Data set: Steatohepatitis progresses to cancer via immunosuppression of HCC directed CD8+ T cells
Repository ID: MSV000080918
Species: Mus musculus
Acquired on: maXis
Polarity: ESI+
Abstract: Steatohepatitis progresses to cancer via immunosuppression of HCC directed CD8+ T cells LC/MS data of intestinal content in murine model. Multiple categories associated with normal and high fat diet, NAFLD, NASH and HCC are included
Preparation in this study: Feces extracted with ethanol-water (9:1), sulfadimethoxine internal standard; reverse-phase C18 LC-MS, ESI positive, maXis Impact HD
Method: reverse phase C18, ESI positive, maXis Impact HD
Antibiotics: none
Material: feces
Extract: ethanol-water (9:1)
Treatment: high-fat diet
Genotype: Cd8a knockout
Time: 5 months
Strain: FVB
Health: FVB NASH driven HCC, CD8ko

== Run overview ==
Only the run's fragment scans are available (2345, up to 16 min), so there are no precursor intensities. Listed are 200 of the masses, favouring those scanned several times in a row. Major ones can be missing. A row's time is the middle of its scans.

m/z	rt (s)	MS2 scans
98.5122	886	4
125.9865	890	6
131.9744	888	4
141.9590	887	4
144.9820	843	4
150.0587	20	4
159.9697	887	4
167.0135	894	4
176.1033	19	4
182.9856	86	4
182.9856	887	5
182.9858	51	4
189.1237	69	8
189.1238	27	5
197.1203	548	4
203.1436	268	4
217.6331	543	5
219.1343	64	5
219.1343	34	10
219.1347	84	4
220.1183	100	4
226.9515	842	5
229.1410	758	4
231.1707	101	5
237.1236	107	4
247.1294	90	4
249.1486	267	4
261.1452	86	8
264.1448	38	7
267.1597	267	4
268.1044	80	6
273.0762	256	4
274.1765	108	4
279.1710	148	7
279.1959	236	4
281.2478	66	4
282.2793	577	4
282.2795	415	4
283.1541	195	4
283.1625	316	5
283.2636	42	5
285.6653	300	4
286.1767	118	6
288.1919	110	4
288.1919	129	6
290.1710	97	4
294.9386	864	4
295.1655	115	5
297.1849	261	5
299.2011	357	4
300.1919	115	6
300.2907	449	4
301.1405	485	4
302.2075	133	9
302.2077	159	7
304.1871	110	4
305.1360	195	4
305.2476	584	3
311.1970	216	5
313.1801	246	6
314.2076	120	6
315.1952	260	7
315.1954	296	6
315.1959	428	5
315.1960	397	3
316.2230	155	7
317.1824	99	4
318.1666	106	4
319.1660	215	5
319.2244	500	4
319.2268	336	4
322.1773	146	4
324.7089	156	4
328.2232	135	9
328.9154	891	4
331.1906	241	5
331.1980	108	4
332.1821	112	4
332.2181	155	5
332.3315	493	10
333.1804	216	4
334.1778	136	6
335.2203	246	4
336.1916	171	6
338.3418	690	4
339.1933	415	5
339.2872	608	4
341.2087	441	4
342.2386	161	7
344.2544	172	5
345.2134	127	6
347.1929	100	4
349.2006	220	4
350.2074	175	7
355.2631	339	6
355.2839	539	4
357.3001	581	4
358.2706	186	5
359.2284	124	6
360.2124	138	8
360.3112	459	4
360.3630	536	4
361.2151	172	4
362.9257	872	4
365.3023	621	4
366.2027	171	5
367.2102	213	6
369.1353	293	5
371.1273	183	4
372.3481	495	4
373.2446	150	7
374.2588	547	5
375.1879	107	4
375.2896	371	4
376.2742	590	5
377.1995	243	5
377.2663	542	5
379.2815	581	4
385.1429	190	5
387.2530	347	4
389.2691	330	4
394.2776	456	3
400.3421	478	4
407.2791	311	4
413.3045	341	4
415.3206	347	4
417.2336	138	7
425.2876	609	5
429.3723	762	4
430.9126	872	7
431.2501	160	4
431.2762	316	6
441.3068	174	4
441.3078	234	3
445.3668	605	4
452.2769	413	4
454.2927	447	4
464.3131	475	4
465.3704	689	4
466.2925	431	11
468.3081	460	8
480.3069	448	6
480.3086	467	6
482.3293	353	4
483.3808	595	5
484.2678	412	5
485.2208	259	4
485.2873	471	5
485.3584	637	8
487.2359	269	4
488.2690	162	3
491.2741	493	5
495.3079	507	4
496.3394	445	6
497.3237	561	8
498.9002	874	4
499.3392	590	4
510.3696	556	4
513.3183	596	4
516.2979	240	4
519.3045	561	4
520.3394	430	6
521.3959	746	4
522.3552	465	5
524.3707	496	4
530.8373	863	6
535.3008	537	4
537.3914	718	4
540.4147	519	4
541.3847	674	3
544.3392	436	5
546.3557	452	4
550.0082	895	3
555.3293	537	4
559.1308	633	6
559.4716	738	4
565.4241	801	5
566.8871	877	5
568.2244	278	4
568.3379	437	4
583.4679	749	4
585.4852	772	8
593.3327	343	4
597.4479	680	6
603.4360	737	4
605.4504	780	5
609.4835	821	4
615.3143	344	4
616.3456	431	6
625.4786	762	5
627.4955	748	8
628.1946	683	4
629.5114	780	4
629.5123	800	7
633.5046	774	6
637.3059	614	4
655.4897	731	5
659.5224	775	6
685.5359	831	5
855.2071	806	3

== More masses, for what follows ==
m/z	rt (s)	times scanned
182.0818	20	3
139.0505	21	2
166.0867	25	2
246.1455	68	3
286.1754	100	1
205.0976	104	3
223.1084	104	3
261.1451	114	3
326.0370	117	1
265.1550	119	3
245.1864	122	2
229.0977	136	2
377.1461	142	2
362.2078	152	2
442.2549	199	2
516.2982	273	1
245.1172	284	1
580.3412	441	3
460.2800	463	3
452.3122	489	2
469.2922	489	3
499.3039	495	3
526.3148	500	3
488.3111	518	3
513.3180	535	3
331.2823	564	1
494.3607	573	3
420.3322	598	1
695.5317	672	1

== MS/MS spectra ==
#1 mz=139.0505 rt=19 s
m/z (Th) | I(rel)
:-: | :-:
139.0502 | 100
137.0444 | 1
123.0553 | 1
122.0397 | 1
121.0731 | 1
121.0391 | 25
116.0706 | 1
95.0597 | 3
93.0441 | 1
Likely Urocanic acid, O=C(O)C=Cc1cnc[nH]1 (C6H6N2O2, [M+H]+). Class: Azoles.
Chance of each structure for C6H6N2O2 [M+H]+:
79% Urocanic acid, O=C(O)C=Cc1cnc[nH]1
21% none of these
Peak assignments:
93.0441: C5H5N2+ (loss of CH2O2)
95.0597: C5H7N2+ (loss of CO2)
121.0391: C6H5N2O+ (loss of H2O)

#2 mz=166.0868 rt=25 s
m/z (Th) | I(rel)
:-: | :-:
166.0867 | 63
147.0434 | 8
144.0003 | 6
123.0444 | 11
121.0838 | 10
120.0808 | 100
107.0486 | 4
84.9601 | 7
Likely Phenylalanine, NC(Cc1ccccc1)C(=O)O (C9H11NO2, [M+H]+). Class: Carboxylic acids and derivatives.
Chance of each structure for C9H11NO2 [M+H]+:
89% Phenylalanine, NC(Cc1ccccc1)C(=O)O
11% none of these
Peak assignments:
120.0808: C8H10N+ phenylalanine immonium
123.0444: C7H7O2+ (loss of C2H5N)
166.0867: C9H12NO2+ (precursor)

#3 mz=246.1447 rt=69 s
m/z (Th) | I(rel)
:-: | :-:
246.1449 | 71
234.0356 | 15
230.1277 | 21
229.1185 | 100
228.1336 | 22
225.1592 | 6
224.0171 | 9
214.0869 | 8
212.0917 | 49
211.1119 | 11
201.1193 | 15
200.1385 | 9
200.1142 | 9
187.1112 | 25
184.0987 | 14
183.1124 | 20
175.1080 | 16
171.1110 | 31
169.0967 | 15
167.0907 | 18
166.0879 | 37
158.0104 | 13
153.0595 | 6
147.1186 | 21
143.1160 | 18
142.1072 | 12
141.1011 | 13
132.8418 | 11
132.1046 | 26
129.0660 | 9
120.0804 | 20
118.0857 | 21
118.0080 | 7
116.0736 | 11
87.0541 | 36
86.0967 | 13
[M+H]+ of C10H19N3O4. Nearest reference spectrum Asparaginyl-Isoleucine, CCC(C)C(NC(=O)C(N)CC(N)=O)C(=O)O; the fit is partial, so an isomer is as likely. Compound class: Organic acids and derivatives > Carboxylic acids and derivatives.
Peak assignments:
86.0967: C5H12N+
87.0541: C3H7N2O+
118.0857: C5H12NO2+
141.1011: C7H13N2O+
166.0879: C9H12NO2+
169.0967: C8H13N2O2+ (loss of C2H7NO2)
183.1124: C9H15N2O2+ (loss of CH5NO2)
200.1385: C9H18N3O2+ (loss of CH2O2)
228.1336: C10H18N3O3+ (loss of H2O)
229.1185: C10H17N2O4+ (loss of NH3)
246.1449: C10H20N3O4+ (precursor)

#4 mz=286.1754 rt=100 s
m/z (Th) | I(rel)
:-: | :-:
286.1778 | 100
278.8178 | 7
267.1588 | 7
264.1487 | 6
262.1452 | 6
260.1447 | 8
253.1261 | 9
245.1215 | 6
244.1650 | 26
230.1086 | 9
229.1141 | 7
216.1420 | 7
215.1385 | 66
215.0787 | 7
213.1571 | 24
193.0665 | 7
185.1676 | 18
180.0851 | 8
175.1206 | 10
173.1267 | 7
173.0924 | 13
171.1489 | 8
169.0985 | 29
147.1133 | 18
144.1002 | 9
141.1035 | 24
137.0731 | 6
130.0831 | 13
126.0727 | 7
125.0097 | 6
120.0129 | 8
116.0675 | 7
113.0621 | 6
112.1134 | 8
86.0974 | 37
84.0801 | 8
Tentatively Ala-Pro-Val, CC(N)C(=O)N1CCCC1C(=O)NC(C(=O)O)C(C)C or a related isomer (C13H23N3O4, [M+H]+). Class: Carboxylic acids and derivatives. A better scan would help confirm this.
Peak assignments:
84.0801: C5H10N+
86.0974: C5H12N+
112.1134: C7H14N+
141.1035: C7H13N2O+
147.1133: C6H15N2O2+
169.0985: C8H13N2O2+
171.1489: C9H19N2O+
173.0924: C7H13N2O3+
215.1385: C10H19N2O3+ (loss of C3H5NO)
244.1650: C11H22N3O3+ (loss of C2H2O)
286.1778: C13H24N3O4+ (precursor)

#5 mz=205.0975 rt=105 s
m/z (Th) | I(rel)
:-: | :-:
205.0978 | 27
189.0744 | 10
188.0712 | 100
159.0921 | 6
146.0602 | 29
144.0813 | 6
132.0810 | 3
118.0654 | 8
Tryptophan, C11H12N2O2, [M+H]+, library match (level 2). SMILES NC(Cc1c[nH]c2ccccc12)C(=O)O Alternative with the same formula: O=C(O)CNCc1c[nH]c2ccccc12. (Organoheterocyclic compounds / Indoles and derivatives).
Peak assignments:
118.0654: C8H8N+ (loss of C3H5NO2)
132.0810: C9H10N+ (loss of C2H3NO2)
144.0813: C10H10N+ (loss of CH3NO2)
146.0602: C9H8NO+ (loss of C2H5NO)
159.0921: C10H11N2+ (loss of CH2O2)
188.0712: C11H10NO2+ (loss of NH3)
205.0978: C11H13N2O2+ (precursor)

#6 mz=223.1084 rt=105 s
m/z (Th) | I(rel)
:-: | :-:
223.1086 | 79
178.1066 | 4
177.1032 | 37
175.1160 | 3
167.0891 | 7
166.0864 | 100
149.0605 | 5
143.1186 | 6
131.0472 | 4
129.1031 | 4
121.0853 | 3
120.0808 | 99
[M+H]+, C11H14N2O3, NCC(=O)NC(Cc1ccccc1)C(=O)O, Glycyl-L-phenylalanine [level 2] Regioisomers cannot be ruled out by MS2. Compound class: Organic acids and derivatives > Carboxylic acids and derivatives.
Peak assignments:
120.0808: C8H10N+ phenylalanine immonium
149.0605: C9H9O2+ (*C(Cc1ccccc1)C(=O)O)
166.0864: C9H12NO2+ (*NC(Cc1ccccc1)C(=O)O)
177.1032: C10H13N2O+ (loss of CH2O2)
223.1086: C11H15N2O3+ (precursor)

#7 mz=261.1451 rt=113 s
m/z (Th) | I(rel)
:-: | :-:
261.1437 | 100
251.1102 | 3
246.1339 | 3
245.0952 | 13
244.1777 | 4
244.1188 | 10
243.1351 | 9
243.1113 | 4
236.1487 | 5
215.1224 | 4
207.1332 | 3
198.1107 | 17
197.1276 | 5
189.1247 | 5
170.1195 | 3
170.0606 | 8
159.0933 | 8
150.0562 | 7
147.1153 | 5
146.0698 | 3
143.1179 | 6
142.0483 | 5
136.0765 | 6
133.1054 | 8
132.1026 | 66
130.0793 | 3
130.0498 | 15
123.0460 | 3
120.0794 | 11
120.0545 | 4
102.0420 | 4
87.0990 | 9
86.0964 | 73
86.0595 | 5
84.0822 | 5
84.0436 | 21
[M+H]+ of C11H20N2O5. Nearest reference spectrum gamma-Glutamylleucine, C(=O)(O)C(CC(C)C)N=C(O)CCC(N)C(=O)O; the fit is partial, so an isomer is as likely. (Organic acids and derivatives / Carboxylic acids and derivatives).
Peak assignments:
84.0436: C4H6NO+
86.0595: C4H8NO+
86.0964: C5H12N+
130.0498: C5H8NO3+
132.1026: C6H14NO2+
243.1351: C11H19N2O4+ (loss of H2O)
244.1188: C11H18NO5+ (loss of NH3)
261.1437: C11H21N2O5+ (precursor)

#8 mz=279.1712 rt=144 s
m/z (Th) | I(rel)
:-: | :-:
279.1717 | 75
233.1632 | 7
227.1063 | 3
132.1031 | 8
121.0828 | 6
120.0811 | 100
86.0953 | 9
Tentatively H-Ile-Phe, CCC(C)C(N)C(=O)NC(Cc1ccccc1)C(=O)O or a related isomer (C15H22N2O3, [M+H]+). Class: Carboxylic acids and derivatives. A better scan would help confirm this.
Chance of each structure for C15H22N2O3 [M+H]+:
26% H-Ile-Phe, CCC(C)C(N)C(=O)NC(Cc1ccccc1)C(=O)O
16% H-Leu-Phe-OH, CC(C)CC(N)C(=O)NC(Cc1ccccc1)C(=O)O
58% none of these
Peak assignments:
86.0953: C5H12N+
120.0811: C8H10N+
132.1031: C6H14NO2+
279.1717: C15H23N2O3+ (precursor)

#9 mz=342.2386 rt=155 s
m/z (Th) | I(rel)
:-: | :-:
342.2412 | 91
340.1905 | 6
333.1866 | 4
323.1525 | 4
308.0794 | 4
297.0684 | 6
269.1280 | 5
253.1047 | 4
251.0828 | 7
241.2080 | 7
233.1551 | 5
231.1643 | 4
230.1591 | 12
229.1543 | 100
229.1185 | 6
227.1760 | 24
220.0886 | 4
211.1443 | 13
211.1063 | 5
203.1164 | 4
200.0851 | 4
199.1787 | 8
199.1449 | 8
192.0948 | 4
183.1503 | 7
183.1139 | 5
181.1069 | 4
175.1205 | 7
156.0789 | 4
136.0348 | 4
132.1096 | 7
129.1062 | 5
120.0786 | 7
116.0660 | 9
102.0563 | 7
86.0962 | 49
[M+H]+ of C17H31N3O4; probably diprotin A, CCC(C)C(N)C(=O)N1CCCC1C(=O)NC(C(=O)O)C(C)CC or a near isomer. Class: Carboxylic acids and derivatives.
Chance of each structure for C17H31N3O4 [M+H]+:
31% diprotin A, CCC(C)C(N)C(=O)N1CCCC1C(=O)NC(C(=O)O)C(C)CC
6% Leu-Pro-Ile, CCC(C)C(NC(=O)C1CCCN1C(=O)C(N)CC(C)C)C(=O)O
4% Ile-Pro-Leu, CCC(C)C(N)C(=O)N1CCCC1C(=O)NC(CC(C)C)C(=O)O
3% Leu-Pro-Leu, CC(C)CC(N)C(=O)N1CCCC1C(=O)NC(CC(C)C)C(=O)O
56% none of these
Peak assignments:
86.0962: C5H12N+
102.0563: C4H8NO2+
183.1139: C9H15N2O2+
183.1503: C10H19N2O+
199.1449: C10H19N2O2+
211.1443: C11H19N2O2+
227.1760: C12H23N2O2+
229.1185: C10H17N2O4+
229.1543: C11H21N2O3+
233.1551: C15H21O2+
342.2412: C17H32N3O4+ (precursor)

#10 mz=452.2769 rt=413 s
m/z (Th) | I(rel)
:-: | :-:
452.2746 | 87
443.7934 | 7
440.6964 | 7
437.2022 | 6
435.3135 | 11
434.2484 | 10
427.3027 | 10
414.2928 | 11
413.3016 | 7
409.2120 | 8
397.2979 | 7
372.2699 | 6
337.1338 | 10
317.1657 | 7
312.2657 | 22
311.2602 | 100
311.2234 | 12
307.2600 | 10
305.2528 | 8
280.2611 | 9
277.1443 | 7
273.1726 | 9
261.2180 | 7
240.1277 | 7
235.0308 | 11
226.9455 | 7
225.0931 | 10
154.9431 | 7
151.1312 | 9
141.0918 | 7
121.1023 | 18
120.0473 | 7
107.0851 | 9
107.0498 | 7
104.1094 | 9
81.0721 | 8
Lipid: LPE 16:1 (C21H42NO7P, [M+H]+). The chain is known only by its carbons and double bonds.
Peak assignments:
107.0498: C7H7O+
107.0851: C8H11+
121.1023: C9H13+
141.0918: C8H13O2+
225.0931: C15H13O2+
311.2234: C18H31O4+
311.2602: C19H35O3+
372.2699: C20H39NO3P+ (loss of CH4O4)
452.2746: C21H43NO7P+ (precursor)

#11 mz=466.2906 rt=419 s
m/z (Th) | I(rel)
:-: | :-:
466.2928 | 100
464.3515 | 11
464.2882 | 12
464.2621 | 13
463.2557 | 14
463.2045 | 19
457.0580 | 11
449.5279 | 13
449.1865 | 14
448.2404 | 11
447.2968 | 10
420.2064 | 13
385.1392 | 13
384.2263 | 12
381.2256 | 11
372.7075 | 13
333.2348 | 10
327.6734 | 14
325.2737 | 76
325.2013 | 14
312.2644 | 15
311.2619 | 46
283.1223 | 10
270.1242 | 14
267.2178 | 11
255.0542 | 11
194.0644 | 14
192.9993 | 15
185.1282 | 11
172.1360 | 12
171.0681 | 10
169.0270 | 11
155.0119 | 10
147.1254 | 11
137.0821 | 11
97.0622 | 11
[M+H]+ of LPE 17:1, C22H44NO7P (rule-based lipid annotation). Double-bond position and branching are not determined.
Peak assignments:
137.0821: C5H13O4+
169.0270: C4H10O5P+
325.2737: C20H37O3+
466.2928: C22H45NO7P+ (precursor)

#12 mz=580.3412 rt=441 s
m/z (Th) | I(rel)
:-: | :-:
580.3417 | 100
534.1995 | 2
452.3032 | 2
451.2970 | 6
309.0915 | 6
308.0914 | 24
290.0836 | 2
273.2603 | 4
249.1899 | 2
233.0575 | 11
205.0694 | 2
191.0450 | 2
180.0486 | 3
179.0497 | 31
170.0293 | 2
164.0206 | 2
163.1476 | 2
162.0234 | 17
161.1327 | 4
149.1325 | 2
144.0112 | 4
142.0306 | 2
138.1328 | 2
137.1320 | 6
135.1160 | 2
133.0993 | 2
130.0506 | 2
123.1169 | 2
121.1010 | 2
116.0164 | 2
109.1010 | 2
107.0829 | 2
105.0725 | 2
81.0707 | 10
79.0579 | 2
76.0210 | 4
Tentatively CC(C)=CCCC(C)=CCCC(C)=CCCC(C)=CCSCC(NC(=O)CCC(N)C(=O)O)C(=O)NCC(=O)O or a related isomer (C30H49N3O6S, [M+H]+). Class: Carboxylic acids and derivatives.
Peak assignments:
76.0210: C2H6NS+
81.0707: C6H9+
105.0725: C5H13S+
107.0829: C3H11N2O2+
109.1010: C8H13+
116.0164: C4H6NOS+
121.1010: C9H13+
123.1169: C9H15+
130.0506: C5H8NO3+
135.1160: C10H15+
137.1320: C10H17+
144.0112: C5H6NO2S+
149.1325: C11H17+
161.1327: C12H17+
162.0234: C5H8NO3S+
163.1476: C12H19+
164.0206: C4H6NO6+
180.0486: C9H10NOS+
191.0450: C9H7N2O3+
249.1899: C13H29O2S+
580.3417: C30H50N3O6S+ (precursor)

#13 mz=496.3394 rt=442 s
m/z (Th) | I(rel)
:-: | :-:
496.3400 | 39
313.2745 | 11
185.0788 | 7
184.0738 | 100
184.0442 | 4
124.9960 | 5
lysophosphatidylcholine; LPC 16:0; C24H50NO7P; [M+H]+. Branching and the place of the chain on the backbone are not determined.
Peak assignments:
184.0738: C5H15NO4P+
313.2745: C19H37O3+
496.3400: C24H51NO7P+ (precursor)

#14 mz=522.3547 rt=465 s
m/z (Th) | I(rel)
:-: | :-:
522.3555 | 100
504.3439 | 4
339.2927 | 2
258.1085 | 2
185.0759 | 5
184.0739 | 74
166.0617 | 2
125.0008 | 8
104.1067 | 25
Fragments are those of a lysophosphatidylcholine. Mass fits LPC 18:1, C26H52NO7P, as [M+H]+. The chain is known only by its carbons and double bonds.
Peak assignments:
104.1067: C5H14NO+
125.0008: C2H6O4P+
184.0739: C5H15NO4P+
504.3439: C26H51NO6P+ (loss of H2O)
522.3555: C26H53NO7P+ (precursor)

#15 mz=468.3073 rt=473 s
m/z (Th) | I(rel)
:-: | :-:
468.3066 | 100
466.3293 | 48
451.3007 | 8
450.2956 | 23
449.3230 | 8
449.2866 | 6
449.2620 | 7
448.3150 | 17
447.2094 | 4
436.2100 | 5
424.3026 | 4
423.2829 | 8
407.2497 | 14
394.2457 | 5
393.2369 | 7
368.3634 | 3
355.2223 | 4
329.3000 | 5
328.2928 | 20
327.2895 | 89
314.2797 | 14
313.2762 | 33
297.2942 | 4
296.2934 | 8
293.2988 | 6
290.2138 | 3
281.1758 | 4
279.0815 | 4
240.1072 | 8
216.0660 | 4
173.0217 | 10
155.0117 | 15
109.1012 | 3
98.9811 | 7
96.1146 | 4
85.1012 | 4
[M+H]+ of LPE 17:0, C22H46NO7P (rule-based lipid annotation).
Peak assignments:
85.1012: C6H13+
173.0217: C3H10O6P+
296.2934: C19H38NO+
313.2762: C19H37O3+
327.2895: C20H39O3+
355.2223: C16H36O6P+
450.2956: C22H45NO6P+ (loss of H2O)
468.3066: C22H47NO7P+ (precursor)

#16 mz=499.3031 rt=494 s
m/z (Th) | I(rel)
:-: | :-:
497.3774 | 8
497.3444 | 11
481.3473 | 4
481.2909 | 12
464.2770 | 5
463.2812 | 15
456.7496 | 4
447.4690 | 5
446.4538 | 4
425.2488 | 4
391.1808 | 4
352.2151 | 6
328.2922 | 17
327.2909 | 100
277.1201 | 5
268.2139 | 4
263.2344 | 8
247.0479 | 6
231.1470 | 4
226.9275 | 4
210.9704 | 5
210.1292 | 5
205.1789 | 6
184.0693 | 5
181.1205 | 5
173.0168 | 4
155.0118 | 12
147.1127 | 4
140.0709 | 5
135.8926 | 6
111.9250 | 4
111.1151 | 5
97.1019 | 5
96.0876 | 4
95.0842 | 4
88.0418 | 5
Probably LPG 17:0, C23H47O9P, as [M+H]+.
Peak assignments:
97.1019: C7H13+
205.1789: C11H25O3+
327.2909: C20H39O3+
463.2812: C23H44O7P+ (loss of 2 H2O)
481.2909: C23H46O8P+ (loss of H2O)

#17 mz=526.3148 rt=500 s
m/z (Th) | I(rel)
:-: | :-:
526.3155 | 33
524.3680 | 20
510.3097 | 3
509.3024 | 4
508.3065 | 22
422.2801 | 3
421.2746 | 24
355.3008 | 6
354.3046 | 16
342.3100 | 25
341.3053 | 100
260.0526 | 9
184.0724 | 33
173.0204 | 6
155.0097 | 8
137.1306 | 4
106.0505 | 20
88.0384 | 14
A weak lead: LPS 18:0, C24H48NO9P, [M+H]+.
Peak assignments:
88.0384: C3H6NO2+
106.0505: C3H8NO3+
155.0097: C3H8O5P+
173.0204: C3H10O6P+
184.0724: C5H15NO4P+
260.0526: C6H15NO8P+
341.3053: C21H41O3+
421.2746: C21H42O6P+
508.3065: C24H47NO8P+ (loss of H2O)
526.3155: C24H49NO9P+ (precursor)

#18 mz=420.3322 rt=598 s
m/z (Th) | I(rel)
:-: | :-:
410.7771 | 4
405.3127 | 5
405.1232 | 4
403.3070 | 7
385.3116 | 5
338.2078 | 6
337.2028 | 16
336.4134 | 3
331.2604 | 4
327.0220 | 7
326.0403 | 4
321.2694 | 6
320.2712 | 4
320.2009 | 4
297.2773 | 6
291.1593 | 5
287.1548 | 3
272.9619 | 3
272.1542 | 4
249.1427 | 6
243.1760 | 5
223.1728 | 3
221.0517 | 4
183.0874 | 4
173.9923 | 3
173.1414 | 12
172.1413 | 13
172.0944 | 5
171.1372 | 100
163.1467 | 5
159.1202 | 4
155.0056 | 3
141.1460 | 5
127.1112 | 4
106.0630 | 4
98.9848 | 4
Tentatively Triethylene glycol bis(2-ethylhexanoate), CCCCC(CC)C(=O)OCCOCCOCCOC(=O)C(CC)CCCC or a related isomer (C22H42O6, [M+NH4]+).
Chance of each structure for C22H42O6 [M+NH4]+:
42% Triethylene glycol bis(2-ethylhexanoate), CCCCC(CC)C(=O)OCCOCCOCCOC(=O)C(CC)CCCC
8% 2-[2-(2-octanoyloxyethoxy)ethoxy]ethyl octanoate, CCCCCCCC(=O)OCCOCCOCCOC(=O)CCCCCCC
50% none of these
Peak assignments:
171.1372: C10H19O2+
183.0874: C6H15O6+
297.2773: C19H37O2+
403.3070: C22H43O6+ (loss of NH3)

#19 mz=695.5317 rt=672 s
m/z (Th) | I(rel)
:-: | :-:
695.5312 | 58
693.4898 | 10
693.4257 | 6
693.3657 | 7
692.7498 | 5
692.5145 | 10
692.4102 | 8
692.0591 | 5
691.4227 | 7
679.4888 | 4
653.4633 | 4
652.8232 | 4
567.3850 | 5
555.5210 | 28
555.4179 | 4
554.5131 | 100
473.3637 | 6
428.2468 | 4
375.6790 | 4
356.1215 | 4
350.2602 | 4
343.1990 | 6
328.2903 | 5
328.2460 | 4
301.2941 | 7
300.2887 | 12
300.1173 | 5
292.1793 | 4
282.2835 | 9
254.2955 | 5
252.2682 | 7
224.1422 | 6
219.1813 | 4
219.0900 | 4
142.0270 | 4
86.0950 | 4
A weak lead: PE 31:0, C36H72NO8P, [M+NH4]+. A better scan would help confirm this.
Peak assignments:
252.2682: C17H34N+
300.2887: C18H38NO2+
343.1990: C13H32N2O6P+
554.5131: C34H68NO4+
695.5312: C36H76N2O8P+ (precursor)

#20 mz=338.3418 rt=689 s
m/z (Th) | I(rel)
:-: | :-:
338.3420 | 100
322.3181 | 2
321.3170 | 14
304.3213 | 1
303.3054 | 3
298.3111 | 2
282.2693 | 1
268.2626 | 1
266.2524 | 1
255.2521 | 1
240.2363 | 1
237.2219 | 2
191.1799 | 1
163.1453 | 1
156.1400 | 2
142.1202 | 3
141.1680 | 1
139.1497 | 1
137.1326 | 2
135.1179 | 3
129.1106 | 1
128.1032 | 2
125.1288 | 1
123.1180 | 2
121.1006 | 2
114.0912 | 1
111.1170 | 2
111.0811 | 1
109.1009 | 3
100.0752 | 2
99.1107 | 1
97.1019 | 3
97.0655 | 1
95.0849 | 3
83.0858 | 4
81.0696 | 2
[M+H]+ of C22H43NO. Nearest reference: FA 22:1 amide; the fit is partial. Double-bond position and branching are not determined. (fatty acid amide).
Peak assignments:
81.0696: C6H9+
83.0858: C6H11+
95.0849: C7H11+
97.0655: C6H9O+
97.1019: C7H13+
100.0752: C5H10NO+
109.1009: C8H13+
111.0811: C7H11O+
111.1170: C8H15+
114.0912: C6H12NO+
121.1006: C9H13+
123.1180: C9H15+
135.1179: C10H15+
137.1326: C10H17+
139.1497: C10H19+
156.1400: C9H18NO+
268.2626: C17H34NO+ (loss of C5H10)
303.3054: C22H39+ (loss of H2O + NH3)
321.3170: C22H41O+ (loss of NH3)
338.3420: C22H44NO+ (precursor)

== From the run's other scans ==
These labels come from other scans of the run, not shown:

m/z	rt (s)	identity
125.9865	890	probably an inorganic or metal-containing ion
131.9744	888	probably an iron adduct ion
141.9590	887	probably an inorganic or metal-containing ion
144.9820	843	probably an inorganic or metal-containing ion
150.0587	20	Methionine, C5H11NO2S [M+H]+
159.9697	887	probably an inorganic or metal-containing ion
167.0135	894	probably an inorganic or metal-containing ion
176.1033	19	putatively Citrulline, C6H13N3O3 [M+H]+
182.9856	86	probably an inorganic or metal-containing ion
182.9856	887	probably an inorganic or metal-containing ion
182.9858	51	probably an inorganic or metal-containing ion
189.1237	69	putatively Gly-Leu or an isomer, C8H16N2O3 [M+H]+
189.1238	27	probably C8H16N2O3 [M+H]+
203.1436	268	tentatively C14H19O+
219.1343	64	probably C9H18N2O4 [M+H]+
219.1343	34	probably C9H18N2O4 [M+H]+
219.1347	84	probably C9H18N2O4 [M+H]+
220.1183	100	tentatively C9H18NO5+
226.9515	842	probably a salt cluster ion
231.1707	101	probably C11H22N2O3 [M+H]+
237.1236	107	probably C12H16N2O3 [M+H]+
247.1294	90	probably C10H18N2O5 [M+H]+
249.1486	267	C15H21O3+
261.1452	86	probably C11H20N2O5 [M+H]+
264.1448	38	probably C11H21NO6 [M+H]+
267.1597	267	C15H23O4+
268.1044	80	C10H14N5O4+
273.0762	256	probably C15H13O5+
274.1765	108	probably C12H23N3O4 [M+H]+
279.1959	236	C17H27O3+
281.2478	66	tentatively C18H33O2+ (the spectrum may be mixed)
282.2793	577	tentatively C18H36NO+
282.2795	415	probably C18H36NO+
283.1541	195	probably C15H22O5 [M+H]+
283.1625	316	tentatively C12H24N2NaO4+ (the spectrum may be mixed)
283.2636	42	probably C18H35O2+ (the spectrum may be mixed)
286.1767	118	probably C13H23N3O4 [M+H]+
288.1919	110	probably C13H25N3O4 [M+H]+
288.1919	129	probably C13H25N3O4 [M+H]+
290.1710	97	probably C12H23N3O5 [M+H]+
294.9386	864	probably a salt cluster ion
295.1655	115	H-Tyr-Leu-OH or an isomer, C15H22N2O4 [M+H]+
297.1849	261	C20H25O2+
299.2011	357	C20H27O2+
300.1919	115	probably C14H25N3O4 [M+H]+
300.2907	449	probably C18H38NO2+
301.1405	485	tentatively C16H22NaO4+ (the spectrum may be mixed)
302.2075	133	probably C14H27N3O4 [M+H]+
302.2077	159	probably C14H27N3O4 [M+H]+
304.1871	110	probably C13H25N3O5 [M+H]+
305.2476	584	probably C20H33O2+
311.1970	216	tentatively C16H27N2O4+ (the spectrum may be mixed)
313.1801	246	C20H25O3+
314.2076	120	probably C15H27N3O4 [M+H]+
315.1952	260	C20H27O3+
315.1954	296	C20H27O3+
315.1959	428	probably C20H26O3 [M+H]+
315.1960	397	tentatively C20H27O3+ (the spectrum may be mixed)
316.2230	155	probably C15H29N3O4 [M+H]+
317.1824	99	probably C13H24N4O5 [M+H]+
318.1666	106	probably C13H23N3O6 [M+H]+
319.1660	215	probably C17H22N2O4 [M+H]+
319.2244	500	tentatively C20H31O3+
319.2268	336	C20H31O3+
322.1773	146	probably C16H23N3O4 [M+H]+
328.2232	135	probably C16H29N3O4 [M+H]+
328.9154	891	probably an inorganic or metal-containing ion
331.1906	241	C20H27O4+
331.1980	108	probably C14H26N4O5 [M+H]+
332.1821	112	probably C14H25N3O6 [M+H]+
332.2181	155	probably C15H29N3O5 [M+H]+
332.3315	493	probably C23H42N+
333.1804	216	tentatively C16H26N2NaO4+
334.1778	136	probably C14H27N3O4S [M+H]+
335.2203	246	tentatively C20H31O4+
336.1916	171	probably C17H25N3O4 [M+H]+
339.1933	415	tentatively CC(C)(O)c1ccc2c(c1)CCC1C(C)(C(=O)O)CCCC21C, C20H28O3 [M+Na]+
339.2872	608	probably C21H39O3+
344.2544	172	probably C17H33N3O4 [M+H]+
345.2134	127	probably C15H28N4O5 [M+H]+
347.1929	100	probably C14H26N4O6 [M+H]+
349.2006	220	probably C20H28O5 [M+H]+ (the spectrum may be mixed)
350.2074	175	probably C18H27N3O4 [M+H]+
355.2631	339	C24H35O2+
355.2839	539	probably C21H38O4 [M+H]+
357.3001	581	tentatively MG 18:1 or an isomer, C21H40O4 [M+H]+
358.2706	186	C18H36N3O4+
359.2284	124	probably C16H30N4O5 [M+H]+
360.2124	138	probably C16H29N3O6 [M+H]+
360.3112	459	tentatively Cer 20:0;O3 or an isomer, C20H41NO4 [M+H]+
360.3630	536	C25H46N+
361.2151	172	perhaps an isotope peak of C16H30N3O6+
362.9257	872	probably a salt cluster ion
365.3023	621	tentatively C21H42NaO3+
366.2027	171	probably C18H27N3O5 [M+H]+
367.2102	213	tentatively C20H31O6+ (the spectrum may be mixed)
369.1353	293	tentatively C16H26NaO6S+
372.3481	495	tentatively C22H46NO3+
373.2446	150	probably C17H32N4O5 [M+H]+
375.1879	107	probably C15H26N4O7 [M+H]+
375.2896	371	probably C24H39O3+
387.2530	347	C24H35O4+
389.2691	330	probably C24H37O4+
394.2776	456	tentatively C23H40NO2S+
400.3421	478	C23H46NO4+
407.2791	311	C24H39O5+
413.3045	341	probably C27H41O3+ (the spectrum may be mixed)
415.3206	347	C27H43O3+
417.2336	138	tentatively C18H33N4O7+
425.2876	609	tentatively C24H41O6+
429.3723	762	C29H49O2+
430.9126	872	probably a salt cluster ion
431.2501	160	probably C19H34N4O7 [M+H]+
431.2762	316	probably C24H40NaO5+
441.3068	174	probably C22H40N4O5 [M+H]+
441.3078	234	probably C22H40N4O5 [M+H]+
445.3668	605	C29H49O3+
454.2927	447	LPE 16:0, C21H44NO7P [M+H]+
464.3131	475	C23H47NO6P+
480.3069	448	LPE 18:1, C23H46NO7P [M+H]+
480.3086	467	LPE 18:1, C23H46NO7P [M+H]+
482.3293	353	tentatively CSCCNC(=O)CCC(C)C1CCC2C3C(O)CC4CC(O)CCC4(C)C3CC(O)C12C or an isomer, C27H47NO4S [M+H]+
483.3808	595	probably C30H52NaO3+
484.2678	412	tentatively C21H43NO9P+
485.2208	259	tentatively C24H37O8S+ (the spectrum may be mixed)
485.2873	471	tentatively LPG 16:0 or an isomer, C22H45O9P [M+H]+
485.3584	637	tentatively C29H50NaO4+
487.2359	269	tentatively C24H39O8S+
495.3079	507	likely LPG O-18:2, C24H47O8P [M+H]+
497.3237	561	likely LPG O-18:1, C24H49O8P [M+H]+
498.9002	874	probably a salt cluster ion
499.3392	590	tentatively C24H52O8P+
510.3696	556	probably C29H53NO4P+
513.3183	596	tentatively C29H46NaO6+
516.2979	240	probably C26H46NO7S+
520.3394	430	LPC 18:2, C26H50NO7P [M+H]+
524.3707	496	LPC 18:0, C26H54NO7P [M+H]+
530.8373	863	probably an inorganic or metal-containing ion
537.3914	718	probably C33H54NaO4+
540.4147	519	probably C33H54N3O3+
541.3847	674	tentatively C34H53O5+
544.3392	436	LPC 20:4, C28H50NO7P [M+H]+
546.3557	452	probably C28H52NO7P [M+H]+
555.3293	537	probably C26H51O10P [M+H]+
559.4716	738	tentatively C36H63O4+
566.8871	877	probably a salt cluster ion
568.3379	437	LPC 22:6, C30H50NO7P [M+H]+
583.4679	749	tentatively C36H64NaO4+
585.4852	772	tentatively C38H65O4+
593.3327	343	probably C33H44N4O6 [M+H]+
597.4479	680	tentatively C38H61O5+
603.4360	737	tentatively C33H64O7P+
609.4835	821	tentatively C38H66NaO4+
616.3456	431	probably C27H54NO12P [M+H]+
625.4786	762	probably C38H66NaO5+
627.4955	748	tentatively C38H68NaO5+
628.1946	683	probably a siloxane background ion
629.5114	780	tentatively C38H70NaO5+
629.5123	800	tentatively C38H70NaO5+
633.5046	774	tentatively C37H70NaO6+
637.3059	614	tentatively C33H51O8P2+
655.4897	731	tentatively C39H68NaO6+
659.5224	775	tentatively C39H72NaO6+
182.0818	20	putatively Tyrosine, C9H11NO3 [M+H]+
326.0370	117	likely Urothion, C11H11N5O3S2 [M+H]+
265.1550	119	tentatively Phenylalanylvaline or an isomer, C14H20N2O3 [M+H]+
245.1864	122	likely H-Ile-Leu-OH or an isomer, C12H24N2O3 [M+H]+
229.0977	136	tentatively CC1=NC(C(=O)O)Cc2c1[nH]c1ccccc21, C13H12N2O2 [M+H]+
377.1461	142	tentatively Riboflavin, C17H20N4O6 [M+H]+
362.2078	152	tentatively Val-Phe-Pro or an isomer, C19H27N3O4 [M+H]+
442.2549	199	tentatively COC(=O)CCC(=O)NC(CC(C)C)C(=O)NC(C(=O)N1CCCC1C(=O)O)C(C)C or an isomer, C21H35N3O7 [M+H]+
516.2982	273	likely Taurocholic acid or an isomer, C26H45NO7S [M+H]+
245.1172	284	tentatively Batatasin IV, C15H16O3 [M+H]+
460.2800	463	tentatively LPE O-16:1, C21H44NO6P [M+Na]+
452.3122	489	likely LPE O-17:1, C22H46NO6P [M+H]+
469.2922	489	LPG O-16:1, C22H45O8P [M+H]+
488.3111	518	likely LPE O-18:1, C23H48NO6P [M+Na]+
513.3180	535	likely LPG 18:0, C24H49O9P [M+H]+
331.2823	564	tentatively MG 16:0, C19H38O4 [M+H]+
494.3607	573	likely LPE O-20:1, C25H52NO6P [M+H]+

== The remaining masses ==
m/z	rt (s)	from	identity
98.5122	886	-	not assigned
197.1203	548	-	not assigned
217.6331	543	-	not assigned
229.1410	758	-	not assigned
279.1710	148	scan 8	tentatively H-Ile-Phe or an isomer, C15H22N2O3 [M+H]+
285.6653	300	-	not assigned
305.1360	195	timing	probably [M+Na]+ of the molecule that gives 283.1541 (C15H22O5)
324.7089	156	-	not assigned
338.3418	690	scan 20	tentatively FA 22:1 amide or an isomer, C22H43NO [M+H]+, usually a lab contaminant
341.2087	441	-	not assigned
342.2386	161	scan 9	likely diprotin A or an isomer, C17H31N3O4 [M+H]+
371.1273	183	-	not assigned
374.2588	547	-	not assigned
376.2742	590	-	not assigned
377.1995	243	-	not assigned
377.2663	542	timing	probably [M+Na]+ of the molecule that gives 355.2839 (C21H38O4)
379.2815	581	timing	probably [M+Na]+ of the molecule that gives 357.3001 (tentatively MG 18:1 or an isomer)
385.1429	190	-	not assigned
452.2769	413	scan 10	LPE 16:1, C21H42NO7P [M+H]+
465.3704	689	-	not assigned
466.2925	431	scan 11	LPE 17:1, C22H44NO7P [M+H]+
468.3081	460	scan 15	LPE 17:0, C22H46NO7P [M+H]+
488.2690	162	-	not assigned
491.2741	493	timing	probably [M+Na]+ of the molecule that gives 469.2922 (LPG O-16:1)
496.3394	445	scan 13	LPC 16:0, C24H50NO7P [M+H]+
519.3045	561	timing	probably [M+Na]+ of the molecule that gives 497.3237 (likely LPG O-18:1)
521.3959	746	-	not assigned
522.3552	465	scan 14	LPC 18:1, C26H52NO7P [M+H]+
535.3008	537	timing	probably [M+Na]+ of the molecule that gives 513.3180 (likely LPG 18:0)
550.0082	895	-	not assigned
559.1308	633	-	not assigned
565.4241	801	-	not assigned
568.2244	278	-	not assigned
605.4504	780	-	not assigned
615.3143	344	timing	probably [M+Na]+ of the molecule that gives 593.3327 (C33H44N4O6)
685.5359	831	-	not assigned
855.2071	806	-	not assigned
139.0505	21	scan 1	likely Urocanic acid, C6H6N2O2 [M+H]+
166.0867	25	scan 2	likely Phenylalanine, C9H11NO2 [M+H]+
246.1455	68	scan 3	tentatively Asparaginyl-Isoleucine or an isomer, C10H19N3O4 [M+H]+
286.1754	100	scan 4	tentatively Ala-Pro-Val or an isomer, C13H23N3O4 [M+H]+
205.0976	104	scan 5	putatively Tryptophan or an isomer, C11H12N2O2 [M+H]+
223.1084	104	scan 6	putatively Glycyl-L-phenylalanine, C11H14N2O3 [M+H]+
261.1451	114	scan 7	tentatively gamma-Glutamylleucine or an isomer, C11H20N2O5 [M+H]+
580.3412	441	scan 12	tentatively CC(C)=CCCC(C)=CCCC(C)=CCCC(C)=CCSCC(NC(=O)CCC(N)C(=O)O)C(=O)NCC(=O)O or an isomer, C30H49N3O6S [M+H]+
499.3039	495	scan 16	likely LPG 17:0, C23H47O9P [M+H]+
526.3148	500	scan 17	tentatively LPS 18:0, C24H48NO9P [M+H]+
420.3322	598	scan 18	tentatively Triethylene glycol bis(2-ethylhexanoate) or an isomer, C22H42O6 [M+NH4]+, usually a lab contaminant
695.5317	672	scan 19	tentatively PE 31:0, C36H72NO8P [M+NH4]+

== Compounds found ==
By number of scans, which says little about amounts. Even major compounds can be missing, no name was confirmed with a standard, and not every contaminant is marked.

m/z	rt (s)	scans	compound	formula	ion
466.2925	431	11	LPE 17:1	C22H44NO7P	[M+H]+
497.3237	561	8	likely LPG O-18:1	C24H49O8P	[M+H]+
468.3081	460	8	LPE 17:0	C22H46NO7P	[M+H]+
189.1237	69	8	putatively Gly-Leu or an isomer	C8H16N2O3	[M+H]+
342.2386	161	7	likely diprotin A or an isomer	C17H31N3O4	[M+H]+
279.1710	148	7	tentatively H-Ile-Phe or an isomer	C15H22N2O3	[M+H]+
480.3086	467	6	LPE 18:1	C23H46NO7P	[M+H]+
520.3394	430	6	LPC 18:2	C26H50NO7P	[M+H]+
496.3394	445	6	LPC 16:0	C24H50NO7P	[M+H]+
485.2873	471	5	tentatively LPG 16:0 or an isomer	C22H45O9P	[M+H]+
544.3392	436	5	LPC 20:4	C28H50NO7P	[M+H]+
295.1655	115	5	H-Tyr-Leu-OH or an isomer	C15H22N2O4	[M+H]+
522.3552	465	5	LPC 18:1	C26H52NO7P	[M+H]+
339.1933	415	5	tentatively CC(C)(O)c1ccc2c(c1)CCC1C(C)(C(=O)O)CCCC21C	C20H28O3	[M+Na]+
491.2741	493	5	LPG O-16:1	C22H45O8P	probably [M+Na]+
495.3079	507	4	likely LPG O-18:2	C24H47O8P	[M+H]+
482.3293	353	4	tentatively CSCCNC(=O)CCC(C)C1CCC2C3C(O)CC4CC(O)CCC4(C)C3CC(O)C12C or an isomer	C27H47NO4S	[M+H]+
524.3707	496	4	LPC 18:0	C26H54NO7P	[M+H]+
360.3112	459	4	tentatively Cer 20:0;O3 or an isomer	C20H41NO4	[M+H]+
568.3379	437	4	LPC 22:6	C30H50NO7P	[M+H]+
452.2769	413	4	LPE 16:1	C21H42NO7P	[M+H]+
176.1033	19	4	putatively Citrulline	C6H13N3O3	[M+H]+
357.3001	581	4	tentatively MG 18:1 or an isomer	C21H40O4	[M+H]+
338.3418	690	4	tentatively FA 22:1 amide or an isomer, usually a lab contaminant	C22H43NO	[M+H]+
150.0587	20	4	Methionine	C5H11NO2S	[M+H]+
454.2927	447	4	LPE 16:0	C21H44NO7P	[M+H]+
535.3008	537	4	likely LPG 18:0	C24H49O9P	probably [M+Na]+
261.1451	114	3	tentatively gamma-Glutamylleucine or an isomer	C11H20N2O5	[M+H]+
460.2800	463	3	tentatively LPE O-16:1	C21H44NO6P	[M+Na]+
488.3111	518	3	likely LPE O-18:1	C23H48NO6P	[M+Na]+
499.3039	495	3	likely LPG 17:0	C23H47O9P	[M+H]+
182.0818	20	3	putatively Tyrosine	C9H11NO3	[M+H]+
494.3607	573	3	likely LPE O-20:1	C25H52NO6P	[M+H]+
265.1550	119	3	tentatively Phenylalanylvaline or an isomer	C14H20N2O3	[M+H]+
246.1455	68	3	tentatively Asparaginyl-Isoleucine or an isomer	C10H19N3O4	[M+H]+
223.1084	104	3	putatively Glycyl-L-phenylalanine	C11H14N2O3	[M+H]+
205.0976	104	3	putatively Tryptophan or an isomer	C11H12N2O2	[M+H]+
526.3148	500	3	tentatively LPS 18:0	C24H48NO9P	[M+H]+
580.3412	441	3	tentatively CC(C)=CCCC(C)=CCCC(C)=CCCC(C)=CCSCC(NC(=O)CCC(N)C(=O)O)C(=O)NCC(=O)O or an isomer	C30H49N3O6S	[M+H]+
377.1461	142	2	tentatively Riboflavin	C17H20N4O6	[M+H]+
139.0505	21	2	likely Urocanic acid	C6H6N2O2	[M+H]+
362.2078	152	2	tentatively Val-Phe-Pro or an isomer	C19H27N3O4	[M+H]+
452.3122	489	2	likely LPE O-17:1	C22H46NO6P	[M+H]+
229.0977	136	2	tentatively CC1=NC(C(=O)O)Cc2c1[nH]c1ccccc21	C13H12N2O2	[M+H]+
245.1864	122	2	likely H-Ile-Leu-OH or an isomer	C12H24N2O3	[M+H]+
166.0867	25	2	likely Phenylalanine	C9H11NO2	[M+H]+
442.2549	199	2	tentatively COC(=O)CCC(=O)NC(CC(C)C)C(=O)NC(C(=O)N1CCCC1C(=O)O)C(C)C or an isomer	C21H35N3O7	[M+H]+
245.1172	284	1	tentatively Batatasin IV	C15H16O3	[M+H]+
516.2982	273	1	likely Taurocholic acid or an isomer	C26H45NO7S	[M+H]+
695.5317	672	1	tentatively PE 31:0	C36H72NO8P	[M+NH4]+
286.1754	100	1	tentatively Ala-Pro-Val or an isomer	C13H23N3O4	[M+H]+
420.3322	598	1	tentatively Triethylene glycol bis(2-ethylhexanoate) or an isomer, usually a lab contaminant	C22H42O6	[M+NH4]+
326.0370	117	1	likely Urothion	C11H11N5O3S2	[M+H]+
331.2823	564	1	tentatively MG 16:0	C19H38O4	[M+H]+